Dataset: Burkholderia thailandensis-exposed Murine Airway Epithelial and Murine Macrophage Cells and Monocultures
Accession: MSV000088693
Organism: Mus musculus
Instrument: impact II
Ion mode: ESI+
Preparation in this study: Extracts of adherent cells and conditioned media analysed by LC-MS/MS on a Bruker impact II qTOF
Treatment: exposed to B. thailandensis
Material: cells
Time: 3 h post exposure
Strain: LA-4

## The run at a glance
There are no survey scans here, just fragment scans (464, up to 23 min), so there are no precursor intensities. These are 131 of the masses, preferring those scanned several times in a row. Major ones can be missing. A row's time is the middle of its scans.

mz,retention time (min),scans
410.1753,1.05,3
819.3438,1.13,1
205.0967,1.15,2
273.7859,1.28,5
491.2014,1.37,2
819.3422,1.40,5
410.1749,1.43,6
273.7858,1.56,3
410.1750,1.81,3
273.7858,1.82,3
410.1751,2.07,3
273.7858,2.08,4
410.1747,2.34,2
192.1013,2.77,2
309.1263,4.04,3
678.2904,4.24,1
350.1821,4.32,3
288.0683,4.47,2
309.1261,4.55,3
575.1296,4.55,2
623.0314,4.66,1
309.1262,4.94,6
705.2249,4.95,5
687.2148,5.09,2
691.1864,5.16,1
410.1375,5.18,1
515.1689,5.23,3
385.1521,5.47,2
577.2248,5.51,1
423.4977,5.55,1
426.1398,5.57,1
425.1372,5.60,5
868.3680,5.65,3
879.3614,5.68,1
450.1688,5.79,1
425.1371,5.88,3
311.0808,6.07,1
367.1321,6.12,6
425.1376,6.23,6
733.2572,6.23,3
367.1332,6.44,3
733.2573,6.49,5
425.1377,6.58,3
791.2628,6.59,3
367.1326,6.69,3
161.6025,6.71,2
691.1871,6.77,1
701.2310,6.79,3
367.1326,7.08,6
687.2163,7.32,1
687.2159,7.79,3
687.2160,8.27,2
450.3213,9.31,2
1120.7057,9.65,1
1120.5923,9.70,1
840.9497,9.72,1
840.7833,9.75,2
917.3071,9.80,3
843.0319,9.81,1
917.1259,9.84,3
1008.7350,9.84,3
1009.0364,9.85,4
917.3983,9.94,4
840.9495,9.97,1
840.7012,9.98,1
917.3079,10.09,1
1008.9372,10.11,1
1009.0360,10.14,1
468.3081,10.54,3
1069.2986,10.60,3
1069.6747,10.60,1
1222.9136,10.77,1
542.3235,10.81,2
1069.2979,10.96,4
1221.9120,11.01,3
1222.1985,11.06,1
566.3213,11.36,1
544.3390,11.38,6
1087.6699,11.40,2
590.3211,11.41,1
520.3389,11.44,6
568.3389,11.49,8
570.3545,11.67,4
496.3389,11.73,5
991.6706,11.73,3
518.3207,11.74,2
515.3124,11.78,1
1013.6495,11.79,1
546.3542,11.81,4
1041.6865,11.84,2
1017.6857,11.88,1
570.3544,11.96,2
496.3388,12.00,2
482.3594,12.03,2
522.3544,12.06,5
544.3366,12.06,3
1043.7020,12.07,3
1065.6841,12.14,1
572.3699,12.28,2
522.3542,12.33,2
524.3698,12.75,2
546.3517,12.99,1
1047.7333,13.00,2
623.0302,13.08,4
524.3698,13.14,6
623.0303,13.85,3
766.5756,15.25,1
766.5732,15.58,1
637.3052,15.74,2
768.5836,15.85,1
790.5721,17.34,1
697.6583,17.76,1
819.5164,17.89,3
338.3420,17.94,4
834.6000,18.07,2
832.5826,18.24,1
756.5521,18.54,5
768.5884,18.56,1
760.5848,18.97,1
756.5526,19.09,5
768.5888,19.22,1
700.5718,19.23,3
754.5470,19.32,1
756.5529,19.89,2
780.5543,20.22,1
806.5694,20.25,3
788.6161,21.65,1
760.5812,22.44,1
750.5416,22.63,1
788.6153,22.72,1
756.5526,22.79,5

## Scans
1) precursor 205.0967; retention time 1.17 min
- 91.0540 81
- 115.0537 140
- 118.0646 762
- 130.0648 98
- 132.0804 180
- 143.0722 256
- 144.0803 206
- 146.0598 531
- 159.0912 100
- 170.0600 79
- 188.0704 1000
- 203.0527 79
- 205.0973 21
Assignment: Tryptophan, C11H12N2O2, [M+H]+, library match (level 2). SMILES NC(Cc1c[nH]c2ccccc12)C(=O)O.
Peak formulas, by exact mass: 205.0973 C11H13N2O2+ (precursor) | 188.0704 C11H10NO2+ (NH3 lost) | 170.0600 C11H8NO+ (H2O + NH3 lost) | 159.0912 C10H11N2+ tryptophan immonium | 146.0598 C9H8NO+ (C2H5NO lost) | 144.0803 C10H10N+ (CH3NO2 lost) | 143.0722 C10H9N+• | 132.0804 C9H10N+ (piece *Cc1c[nH]c2ccccc12) | 130.0648 C9H8N+ indolylmethyl (quinolinium) | 118.0646 C8H8N+ (piece *c1c[nH]c2ccccc12) | 115.0537 C9H7+ (C2H6N2O2 lost) | 91.0540 C7H7+

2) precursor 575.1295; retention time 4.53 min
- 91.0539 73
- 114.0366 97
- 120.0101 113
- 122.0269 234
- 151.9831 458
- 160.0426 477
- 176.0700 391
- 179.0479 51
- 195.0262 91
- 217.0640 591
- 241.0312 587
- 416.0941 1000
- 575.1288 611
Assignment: Likely CC1(C)SC(C(NC(=O)Cc2ccccc2)C(=O)NC(CSSCC(N)C(=O)O)C(=O)O)NC1C(=O)O or a close isomer (C22H30N4O8S3, [M+H]+). (p = 0.78).
Peak formulas, by exact mass: 575.1288 C22H31N4O8S3+ (precursor) | 416.0941 C16H22N3O6S2+ | 176.0700 C10H10NO2+ | 160.0426 C6H10NO2S+ | 122.0269 C3H8NO2S+ | 114.0366 C5H8NS+ | 91.0539 C7H7+

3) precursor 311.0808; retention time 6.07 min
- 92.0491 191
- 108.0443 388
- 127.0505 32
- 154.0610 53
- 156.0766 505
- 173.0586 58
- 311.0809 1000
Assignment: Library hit: Sulfadimethoxine; C12H14N4O4S; [M+H]+; COc1cc(NS(=O)(=O)c2ccc(N)cc2)nc(OC)n1.
Peak formulas, by exact mass: 311.0809 C12H15N4O4S+ (precursor) | 156.0766 C6H10N3O2+ (piece *Nc1cc(OC)nc(OC)n1) | 154.0610 C6H8N3O2+ (piece *Nc1cc(OC)nc(OC)n1) | 127.0505 C5H7N2O2+ | 108.0443 C6H6NO+ | 92.0491 C6H6N+ (piece *c1ccc(N)cc1)

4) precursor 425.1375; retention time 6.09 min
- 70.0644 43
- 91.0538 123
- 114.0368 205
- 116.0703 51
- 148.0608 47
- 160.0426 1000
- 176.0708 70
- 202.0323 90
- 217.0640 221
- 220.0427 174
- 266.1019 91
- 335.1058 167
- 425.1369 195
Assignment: [M+H]+ of C19H24N2O7S; a weak lead is Furbucillin, CC(C)CC(OC(=O)c1ccco1)C(=O)NC1C(=O)N2C1SC(C)(C)C2C(=O)O or something close to it. A better scan would help confirm this. (p = 0.64).
Peak formulas, by exact mass: 425.1369 C19H25N2O7S+ (precursor) | 335.1058 C16H19N2O4S+ (C3H6O3 lost) | 266.1019 C13H16NO5+ | 220.0427 C11H10NO2S+ | 202.0323 C11H8NOS+ | 176.0708 C10H10NO2+ | 160.0426 C6H10NO2S+ | 148.0608 C5H10NO4+ | 116.0703 C5H10NO2+ | 114.0368 C5H8NS+ | 91.0538 C7H7+ | 70.0644 C4H8N+

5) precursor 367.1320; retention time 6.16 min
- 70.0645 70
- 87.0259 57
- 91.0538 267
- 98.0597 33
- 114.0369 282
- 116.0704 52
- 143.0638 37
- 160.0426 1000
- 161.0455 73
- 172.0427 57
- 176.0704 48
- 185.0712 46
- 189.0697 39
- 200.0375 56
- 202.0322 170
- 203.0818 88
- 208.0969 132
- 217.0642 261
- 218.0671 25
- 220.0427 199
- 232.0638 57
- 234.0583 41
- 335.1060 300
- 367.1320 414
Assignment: [M+H]+ of C17H22N2O5S, probably COC(=O)C(NC(=O)Cc1ccccc1)C1NC(C(=O)O)C(C)(C)S1. (p = 0.70).
Peak formulas, by exact mass: 367.1320 C17H23N2O5S+ (precursor) | 335.1060 C16H19N2O4S+ (CH4O lost) | 234.0583 C12H12NO2S+ | 232.0638 C9H14NO4S+ (piece *C(C(=O)OC)C1NC(C(=O)O)C(C)(C)S1) | 220.0427 C11H10NO2S+ | 208.0969 C11H14NO3+ (piece *C(NC(=O)Cc1ccccc1)C(=O)OC) | 203.0818 C11H11N2O2+ | 202.0322 C11H8NOS+ | 200.0375 C8H10NO3S+ | 185.0712 C11H9N2O+ | 176.0704 C10H10NO2+ | 172.0427 C7H10NO2S+ | 160.0426 C6H10NO2S+ (piece *C1NC(C(=O)O)C(C)(C)S1) | 116.0704 C5H10NO2+ | 114.0369 C5H8NS+ | 91.0538 C7H7+ benzyl/tropylium | 87.0259 C4H7S+ | 70.0645 C4H8N+
Candidates for C17H22N2O5S [M+H]+, with the chance of each: COC(=O)C(NC(=O)Cc1ccccc1)C1NC(C(=O)O)C(C)(C)S1: 0.70 | none of these: 0.30

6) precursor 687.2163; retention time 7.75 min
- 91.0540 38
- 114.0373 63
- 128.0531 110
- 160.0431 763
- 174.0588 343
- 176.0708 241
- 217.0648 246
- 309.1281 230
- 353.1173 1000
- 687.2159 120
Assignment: [M+H]+ of C32H38N4O9S2; a weak lead is CC1(C)SC(C(NC(=O)Cc2ccccc2)C(=O)N2C(C(NC(=O)Cc3ccccc3)C(=O)O)SC(C)(C)C2C(=O)O)NC1C(=O)O or something close to it. (p = 0.52).
Peak formulas, by exact mass: 687.2159 C32H39N4O9S2+ (precursor) | 217.0648 C16H9O+ | 176.0708 C10H10NO2+ | 174.0588 C7H12NO2S+ | 160.0431 C6H10NO2S+ | 128.0531 C6H10NS+ | 114.0373 C5H8NS+

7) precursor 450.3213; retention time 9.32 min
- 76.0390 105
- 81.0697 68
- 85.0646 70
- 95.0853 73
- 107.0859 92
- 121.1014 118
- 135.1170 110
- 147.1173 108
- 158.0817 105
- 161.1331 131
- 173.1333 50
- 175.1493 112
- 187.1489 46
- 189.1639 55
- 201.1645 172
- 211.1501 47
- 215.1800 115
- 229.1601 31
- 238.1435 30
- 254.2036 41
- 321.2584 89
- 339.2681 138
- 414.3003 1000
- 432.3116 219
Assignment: Level 3: C26H43NO5 | [M+H]+ | Glycoursodeoxycholic acid or isomer | CC(CCC(=O)NCC(=O)O)C1CCC2C3C(O)CC4CC(O)CCC4(C)C3CCC12C The isomer glycodeoxycholic acid (CC(CCC(=O)NCC(=O)O)C1CCC2C3CCC4CC(O)CCC4(C)C3CC(O)C12C) fits about as well.
Peak formulas, by exact mass: 432.3116 C26H42NO4+ (H2O lost) | 414.3003 C26H40NO3+ (2 H2O lost) | 339.2681 C24H35O+ | 321.2584 C24H33+ | 238.1435 C13H20NO3+ | 215.1800 C16H23+ | 189.1639 C14H21+ | 158.0817 C7H12NO3+ | 147.1173 C11H15+ | 135.1170 C10H15+ | 121.1014 C9H13+ | 107.0859 C8H11+ | 95.0853 C7H11+ | 85.0646 C5H9O+ | 81.0697 C6H9+ | 76.0390 C2H6NO2+

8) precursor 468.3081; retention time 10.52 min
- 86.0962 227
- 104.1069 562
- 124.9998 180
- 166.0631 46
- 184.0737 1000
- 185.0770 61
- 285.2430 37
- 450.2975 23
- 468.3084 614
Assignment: Level 3: LPC 14:0 | C22H46NO7P | [M+H]+. Branching and the place of the chain on the backbone are not determined.
Peak formulas, by exact mass: 468.3084 C22H47NO7P+ (precursor) | 184.0737 C5H15NO4P+ | 166.0631 C5H13NO3P+ | 124.9998 C2H6O4P+ | 104.1069 C5H14NO+ | 86.0962 C5H12N+

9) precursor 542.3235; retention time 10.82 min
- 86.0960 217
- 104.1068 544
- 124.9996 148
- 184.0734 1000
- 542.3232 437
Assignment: LPC 20:5, C28H48NO7P, [M+H]+; lysophosphatidylcholine by its class-specific fragments.
Peak formulas, by exact mass: 542.3232 C28H49NO7P+ (precursor) | 184.0734 C5H15NO4P+ | 124.9996 C2H6O4P+ | 104.1068 C5H14NO+ | 86.0960 C5H12N+

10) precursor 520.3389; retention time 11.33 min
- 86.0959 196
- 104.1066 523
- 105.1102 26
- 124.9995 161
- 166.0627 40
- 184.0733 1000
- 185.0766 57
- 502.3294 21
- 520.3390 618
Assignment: Fragments are those of a lysophosphatidylcholine. Mass fits LPC 18:2, C26H50NO7P, as [M+H]+.
Peak formulas, by exact mass: 520.3390 C26H51NO7P+ (precursor) | 184.0733 C5H15NO4P+ | 166.0627 C5H13NO3P+ | 124.9995 C2H6O4P+ | 104.1066 C5H14NO+ | 86.0959 C5H12N+

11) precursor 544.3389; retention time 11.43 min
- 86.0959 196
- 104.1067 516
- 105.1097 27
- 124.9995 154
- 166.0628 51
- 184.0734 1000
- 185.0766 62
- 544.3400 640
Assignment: Fragments are those of a lysophosphatidylcholine. Mass fits LPC 20:4, C28H50NO7P, as [M+H]+. The chain is known only by its carbons and double bonds.
Peak formulas, by exact mass: 544.3400 C28H51NO7P+ (precursor) | 184.0734 C5H15NO4P+ | 166.0628 C5H13NO3P+ | 124.9995 C2H6O4P+ | 104.1067 C5H14NO+ | 86.0959 C5H12N+

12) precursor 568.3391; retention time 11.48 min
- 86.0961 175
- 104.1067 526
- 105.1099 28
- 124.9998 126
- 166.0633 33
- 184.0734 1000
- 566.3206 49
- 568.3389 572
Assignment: Lipid: LPC 22:6 (C30H50NO7P, [M+H]+).
Peak formulas, by exact mass: 568.3389 C30H51NO7P+ (precursor) | 184.0734 C5H15NO4P+ | 124.9998 C2H6O4P+ | 104.1067 C5H14NO+ | 86.0961 C5H12N+

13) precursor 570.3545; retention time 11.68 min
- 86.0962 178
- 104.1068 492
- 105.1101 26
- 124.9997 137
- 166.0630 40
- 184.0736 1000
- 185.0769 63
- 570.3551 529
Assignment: lysophosphatidylcholine; LPC 22:5; C30H52NO7P; [M+H]+.
Peak formulas, by exact mass: 570.3551 C30H53NO7P+ (precursor) | 184.0736 C5H15NO4P+ | 124.9997 C2H6O4P+ | 104.1068 C5H14NO+ | 86.0962 C5H12N+

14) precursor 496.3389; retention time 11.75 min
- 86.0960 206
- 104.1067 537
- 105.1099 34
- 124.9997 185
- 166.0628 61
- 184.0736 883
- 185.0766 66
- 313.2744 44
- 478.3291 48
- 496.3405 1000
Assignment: Lipid: LPC 16:0 (C24H50NO7P, [M+H]+).
Peak formulas, by exact mass: 496.3405 C24H51NO7P+ (precursor) | 478.3291 C24H49NO6P+ (H2O lost) | 313.2744 C19H37O3+ | 184.0736 C5H15NO4P+ | 166.0628 C5H13NO3P+ | 124.9997 C2H6O4P+ | 104.1067 C5H14NO+ | 86.0960 C5H12N+

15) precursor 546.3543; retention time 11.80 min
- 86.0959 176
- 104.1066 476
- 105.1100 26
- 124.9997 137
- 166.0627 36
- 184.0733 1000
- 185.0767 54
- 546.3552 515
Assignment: lysophosphatidylcholine; LPC 20:3; C28H52NO7P; [M+H]+. The chain is known only by its carbons and double bonds.
Peak formulas, by exact mass: 546.3552 C28H53NO7P+ (precursor) | 184.0733 C5H15NO4P+ | 124.9997 C2H6O4P+ | 104.1066 C5H14NO+ | 86.0959 C5H12N+

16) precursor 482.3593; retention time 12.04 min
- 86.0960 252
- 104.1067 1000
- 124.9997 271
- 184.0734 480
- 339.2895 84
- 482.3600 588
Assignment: Probably LPC O-16:0, C24H52NO6P, as [M+H]+. (p = 0.74).
Peak formulas, by exact mass: 482.3600 C24H53NO6P+ (precursor) | 339.2895 C21H39O3+ | 184.0734 C5H15NO4P+ | 124.9997 C2H6O4P+ | 104.1067 C5H14NO+ | 86.0960 C5H12N+

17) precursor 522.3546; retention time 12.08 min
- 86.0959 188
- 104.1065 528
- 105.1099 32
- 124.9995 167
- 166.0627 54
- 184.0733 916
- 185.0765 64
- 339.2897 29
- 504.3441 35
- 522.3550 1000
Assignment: Level 3: LPC 18:1 | C26H52NO7P | [M+H]+.
Peak formulas, by exact mass: 522.3550 C26H53NO7P+ (precursor) | 184.0733 C5H15NO4P+ | 166.0627 C5H13NO3P+ | 124.9995 C2H6O4P+ | 104.1065 C5H14NO+ | 86.0959 C5H12N+

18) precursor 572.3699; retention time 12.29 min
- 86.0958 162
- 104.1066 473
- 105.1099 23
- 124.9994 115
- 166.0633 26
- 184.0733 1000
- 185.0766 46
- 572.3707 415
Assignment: LPC 22:4, C30H54NO7P, [M+H]+; lysophosphatidylcholine by its class-specific fragments.
Peak formulas, by exact mass: 572.3707 C30H55NO7P+ (precursor) | 184.0733 C5H15NO4P+ | 124.9994 C2H6O4P+ | 104.1066 C5H14NO+ | 86.0958 C5H12N+

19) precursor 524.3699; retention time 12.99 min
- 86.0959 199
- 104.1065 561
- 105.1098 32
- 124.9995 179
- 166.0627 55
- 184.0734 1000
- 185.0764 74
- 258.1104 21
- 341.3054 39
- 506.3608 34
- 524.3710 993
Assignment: [M+H]+ of LPC 18:0, C26H54NO7P (rule-based lipid annotation). Branching and the place of the chain on the backbone are not determined.
Peak formulas, by exact mass: 524.3710 C26H55NO7P+ (precursor) | 184.0734 C5H15NO4P+ | 166.0627 C5H13NO3P+ | 124.9995 C2H6O4P+ | 104.1065 C5H14NO+ | 86.0959 C5H12N+

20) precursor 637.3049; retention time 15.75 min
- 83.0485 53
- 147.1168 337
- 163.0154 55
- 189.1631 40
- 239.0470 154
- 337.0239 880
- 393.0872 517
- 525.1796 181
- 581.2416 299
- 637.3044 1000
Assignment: [M+H]+ of C33H50O8P2; best candidate, uncertain: CC(C)(C)c1ccc(OP2(=O)OCC3(CO2)COP(=O)(Oc2ccc(C(C)(C)C)cc2C(C)(C)C)OC3)c(C(C)(C)C)c1. (p = 0.63).
Peak formulas, by exact mass: 637.3044 C33H51O8P2+ (precursor) | 581.2416 C29H43O8P2+ (C4H8 lost) | 525.1796 C25H35O8P2+ | 393.0872 C15H23O8P2+ | 239.0470 C11H12O4P+ | 189.1631 C14H21+ | 163.0154 C5H8O4P+ | 147.1168 C11H15+ | 83.0485 C5H7O+
Candidates for C33H50O8P2 [M+H]+, with the chance of each: CC(C)(C)c1ccc(OP2(=O)OCC3(CO2)COP(=O)(Oc2ccc(C(C)(C)C)cc2C(C)(C)C)OC3)c(C(C)(C)C)c1: 0.63 | none of these: 0.37

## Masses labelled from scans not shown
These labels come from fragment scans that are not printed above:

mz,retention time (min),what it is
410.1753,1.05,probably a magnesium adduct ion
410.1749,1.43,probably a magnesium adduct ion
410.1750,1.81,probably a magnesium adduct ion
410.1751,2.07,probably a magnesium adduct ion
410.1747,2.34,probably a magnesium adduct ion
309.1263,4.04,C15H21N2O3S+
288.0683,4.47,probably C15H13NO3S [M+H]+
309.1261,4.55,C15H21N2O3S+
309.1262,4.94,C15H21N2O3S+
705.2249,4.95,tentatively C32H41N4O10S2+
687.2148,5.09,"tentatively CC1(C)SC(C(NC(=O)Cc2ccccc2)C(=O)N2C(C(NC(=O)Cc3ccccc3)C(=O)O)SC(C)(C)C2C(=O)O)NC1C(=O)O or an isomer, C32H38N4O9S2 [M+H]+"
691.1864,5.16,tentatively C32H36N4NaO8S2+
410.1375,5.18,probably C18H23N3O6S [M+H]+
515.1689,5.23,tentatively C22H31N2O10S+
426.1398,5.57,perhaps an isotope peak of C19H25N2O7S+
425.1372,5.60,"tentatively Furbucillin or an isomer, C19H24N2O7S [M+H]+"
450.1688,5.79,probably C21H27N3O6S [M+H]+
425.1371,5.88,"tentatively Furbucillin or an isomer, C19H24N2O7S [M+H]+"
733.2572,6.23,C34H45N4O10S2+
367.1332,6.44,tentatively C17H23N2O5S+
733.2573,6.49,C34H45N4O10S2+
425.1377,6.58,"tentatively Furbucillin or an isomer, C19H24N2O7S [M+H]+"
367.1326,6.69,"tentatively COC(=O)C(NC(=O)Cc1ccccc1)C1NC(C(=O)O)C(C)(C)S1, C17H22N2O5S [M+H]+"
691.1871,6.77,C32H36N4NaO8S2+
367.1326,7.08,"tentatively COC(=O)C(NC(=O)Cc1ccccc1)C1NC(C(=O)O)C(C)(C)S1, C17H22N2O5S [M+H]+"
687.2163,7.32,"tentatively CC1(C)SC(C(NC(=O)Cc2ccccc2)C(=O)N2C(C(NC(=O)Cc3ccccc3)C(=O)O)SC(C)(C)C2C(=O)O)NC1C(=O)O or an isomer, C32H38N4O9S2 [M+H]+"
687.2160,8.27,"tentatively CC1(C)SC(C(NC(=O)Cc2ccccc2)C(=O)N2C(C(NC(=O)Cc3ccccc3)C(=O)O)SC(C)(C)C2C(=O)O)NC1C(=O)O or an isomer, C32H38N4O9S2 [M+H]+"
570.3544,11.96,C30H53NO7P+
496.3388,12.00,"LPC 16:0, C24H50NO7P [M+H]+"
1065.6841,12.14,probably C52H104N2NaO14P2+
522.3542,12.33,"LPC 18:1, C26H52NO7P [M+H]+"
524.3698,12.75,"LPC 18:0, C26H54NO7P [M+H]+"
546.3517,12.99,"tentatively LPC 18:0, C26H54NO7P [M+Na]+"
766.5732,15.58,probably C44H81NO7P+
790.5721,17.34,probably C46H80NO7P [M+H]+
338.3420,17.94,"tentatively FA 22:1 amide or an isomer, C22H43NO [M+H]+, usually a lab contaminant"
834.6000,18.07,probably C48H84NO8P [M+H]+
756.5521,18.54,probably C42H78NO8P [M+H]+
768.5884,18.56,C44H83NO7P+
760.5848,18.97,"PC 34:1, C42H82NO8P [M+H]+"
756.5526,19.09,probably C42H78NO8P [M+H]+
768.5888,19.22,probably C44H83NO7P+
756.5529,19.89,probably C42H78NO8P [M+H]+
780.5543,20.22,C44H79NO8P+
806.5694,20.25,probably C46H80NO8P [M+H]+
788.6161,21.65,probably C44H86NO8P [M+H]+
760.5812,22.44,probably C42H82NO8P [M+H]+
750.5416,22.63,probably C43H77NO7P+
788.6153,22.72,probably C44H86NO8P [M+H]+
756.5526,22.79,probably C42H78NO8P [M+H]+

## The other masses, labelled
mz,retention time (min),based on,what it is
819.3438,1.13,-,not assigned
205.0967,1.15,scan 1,"putatively Tryptophan, C11H12N2O2 [M+H]+"
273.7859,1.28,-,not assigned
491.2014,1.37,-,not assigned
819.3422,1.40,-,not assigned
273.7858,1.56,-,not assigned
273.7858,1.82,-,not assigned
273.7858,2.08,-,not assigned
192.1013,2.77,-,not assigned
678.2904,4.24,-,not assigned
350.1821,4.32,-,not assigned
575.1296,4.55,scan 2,"likely CC1(C)SC(C(NC(=O)Cc2ccccc2)C(=O)NC(CSSCC(N)C(=O)O)C(=O)O)NC1C(=O)O or an isomer, C22H30N4O8S3 [M+H]+"
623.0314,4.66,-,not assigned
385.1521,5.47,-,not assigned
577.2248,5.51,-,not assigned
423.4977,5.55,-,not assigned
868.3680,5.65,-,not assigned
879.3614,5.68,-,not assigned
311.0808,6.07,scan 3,"putatively Sulfadimethoxine, C12H14N4O4S [M+H]+, often an added standard"
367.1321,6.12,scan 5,"likely COC(=O)C(NC(=O)Cc1ccccc1)C1NC(C(=O)O)C(C)(C)S1, C17H22N2O5S [M+H]+"
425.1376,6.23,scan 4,"tentatively Furbucillin or an isomer, C19H24N2O7S [M+H]+"
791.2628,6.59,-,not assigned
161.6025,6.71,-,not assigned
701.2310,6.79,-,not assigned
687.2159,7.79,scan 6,"tentatively CC1(C)SC(C(NC(=O)Cc2ccccc2)C(=O)N2C(C(NC(=O)Cc3ccccc3)C(=O)O)SC(C)(C)C2C(=O)O)NC1C(=O)O or an isomer, C32H38N4O9S2 [M+H]+"
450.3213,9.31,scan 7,"tentatively Glycoursodeoxycholic acid or an isomer, C26H43NO5 [M+H]+"
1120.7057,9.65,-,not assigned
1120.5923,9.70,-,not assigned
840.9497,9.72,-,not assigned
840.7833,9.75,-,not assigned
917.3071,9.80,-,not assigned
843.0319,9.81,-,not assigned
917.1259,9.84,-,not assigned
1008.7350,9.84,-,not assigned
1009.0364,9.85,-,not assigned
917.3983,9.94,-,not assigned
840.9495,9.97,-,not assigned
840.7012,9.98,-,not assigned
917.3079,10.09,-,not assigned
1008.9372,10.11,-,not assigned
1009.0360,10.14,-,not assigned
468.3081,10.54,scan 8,"LPC 14:0, C22H46NO7P [M+H]+"
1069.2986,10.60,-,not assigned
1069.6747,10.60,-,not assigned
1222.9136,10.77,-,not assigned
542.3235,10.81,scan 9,"LPC 20:5, C28H48NO7P [M+H]+"
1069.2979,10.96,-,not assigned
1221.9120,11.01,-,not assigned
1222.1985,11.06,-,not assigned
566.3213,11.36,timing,probably [M+Na]+ of the molecule that gives 544.3390 (LPC 20:4)
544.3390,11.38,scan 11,"LPC 20:4, C28H50NO7P [M+H]+"
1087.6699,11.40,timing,probably [2M+H]+ of the molecule that gives 544.3390 (LPC 20:4)
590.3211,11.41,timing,probably [M+Na]+ of the molecule that gives 568.3389 (LPC 22:6)
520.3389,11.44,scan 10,"LPC 18:2, C26H50NO7P [M+H]+"
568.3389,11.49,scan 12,"LPC 22:6, C30H50NO7P [M+H]+"
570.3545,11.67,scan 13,"LPC 22:5, C30H52NO7P [M+H]+"
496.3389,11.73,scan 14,"LPC 16:0, C24H50NO7P [M+H]+"
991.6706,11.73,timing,probably [2M+H]+ of the molecule that gives 496.3389 (LPC 16:0)
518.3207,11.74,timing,probably [M+Na]+ of the molecule that gives 496.3389 (LPC 16:0)
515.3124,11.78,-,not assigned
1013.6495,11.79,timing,probably [2M+Na]+ of the molecule that gives 496.3389 (LPC 16:0)
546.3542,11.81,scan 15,"LPC 20:3, C28H52NO7P [M+H]+"
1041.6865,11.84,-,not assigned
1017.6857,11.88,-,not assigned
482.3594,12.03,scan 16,"likely LPC O-16:0, C24H52NO6P [M+H]+"
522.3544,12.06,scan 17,"LPC 18:1, C26H52NO7P [M+H]+"
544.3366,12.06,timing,probably [M+Na]+ of the molecule that gives 522.3544 (LPC 18:1)
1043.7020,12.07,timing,probably [2M+H]+ of the molecule that gives 522.3544 (LPC 18:1)
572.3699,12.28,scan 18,"LPC 22:4, C30H54NO7P [M+H]+"
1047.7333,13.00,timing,probably [2M+H]+ of the molecule that gives 546.3517 (tentatively LPC 18:0)
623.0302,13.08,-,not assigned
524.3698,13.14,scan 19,"LPC 18:0, C26H54NO7P [M+H]+"
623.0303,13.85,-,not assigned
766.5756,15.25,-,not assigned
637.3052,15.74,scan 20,"tentatively CC(C)(C)c1ccc(OP2(=O)OCC3(CO2)COP(=O)(Oc2ccc(C(C)(C)C)cc2C(C)(C)C)OC3)c(C(C)(C)C)c1, C33H50O8P2 [M+H]+, usually a lab contaminant"
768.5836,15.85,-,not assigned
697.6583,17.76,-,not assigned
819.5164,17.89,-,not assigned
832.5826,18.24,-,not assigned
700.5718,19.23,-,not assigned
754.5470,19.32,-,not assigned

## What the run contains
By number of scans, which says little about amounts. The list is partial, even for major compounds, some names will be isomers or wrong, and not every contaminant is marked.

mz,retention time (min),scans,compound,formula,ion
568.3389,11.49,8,LPC 22:6,C30H50NO7P,[M+H]+
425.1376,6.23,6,tentatively Furbucillin or an isomer,C19H24N2O7S,[M+H]+
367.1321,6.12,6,likely COC(=O)C(NC(=O)Cc1ccccc1)C1NC(C(=O)O)C(C)(C)S1,C17H22N2O5S,[M+H]+
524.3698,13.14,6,LPC 18:0,C26H54NO7P,[M+H]+
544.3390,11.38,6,LPC 20:4,C28H50NO7P,[M+H]+
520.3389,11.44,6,LPC 18:2,C26H50NO7P,[M+H]+
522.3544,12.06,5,LPC 18:1,C26H52NO7P,[M+H]+
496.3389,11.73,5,LPC 16:0,C24H50NO7P,[M+H]+
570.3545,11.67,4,LPC 22:5,C30H52NO7P,[M+H]+
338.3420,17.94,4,"tentatively FA 22:1 amide or an isomer, usually a lab contaminant",C22H43NO,[M+H]+
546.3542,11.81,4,LPC 20:3,C28H52NO7P,[M+H]+
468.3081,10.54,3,LPC 14:0,C22H46NO7P,[M+H]+
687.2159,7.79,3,tentatively CC1(C)SC(C(NC(=O)Cc2ccccc2)C(=O)N2C(C(NC(=O)Cc3ccccc3)C(=O)O)SC(C)(C)C2C(=O)O)NC1C(=O)O or an isomer,C32H38N4O9S2,[M+H]+
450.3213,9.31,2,tentatively Glycoursodeoxycholic acid or an isomer,C26H43NO5,[M+H]+
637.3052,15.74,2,"tentatively CC(C)(C)c1ccc(OP2(=O)OCC3(CO2)COP(=O)(Oc2ccc(C(C)(C)C)cc2C(C)(C)C)OC3)c(C(C)(C)C)c1, usually a lab contaminant",C33H50O8P2,[M+H]+
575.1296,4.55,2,likely CC1(C)SC(C(NC(=O)Cc2ccccc2)C(=O)NC(CSSCC(N)C(=O)O)C(=O)O)NC1C(=O)O or an isomer,C22H30N4O8S3,[M+H]+
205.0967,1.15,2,putatively Tryptophan,C11H12N2O2,[M+H]+
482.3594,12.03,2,likely LPC O-16:0,C24H52NO6P,[M+H]+
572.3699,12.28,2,LPC 22:4,C30H54NO7P,[M+H]+
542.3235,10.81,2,LPC 20:5,C28H48NO7P,[M+H]+
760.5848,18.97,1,PC 34:1,C42H82NO8P,[M+H]+
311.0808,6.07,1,"putatively Sulfadimethoxine, often an added standard",C12H14N4O4S,[M+H]+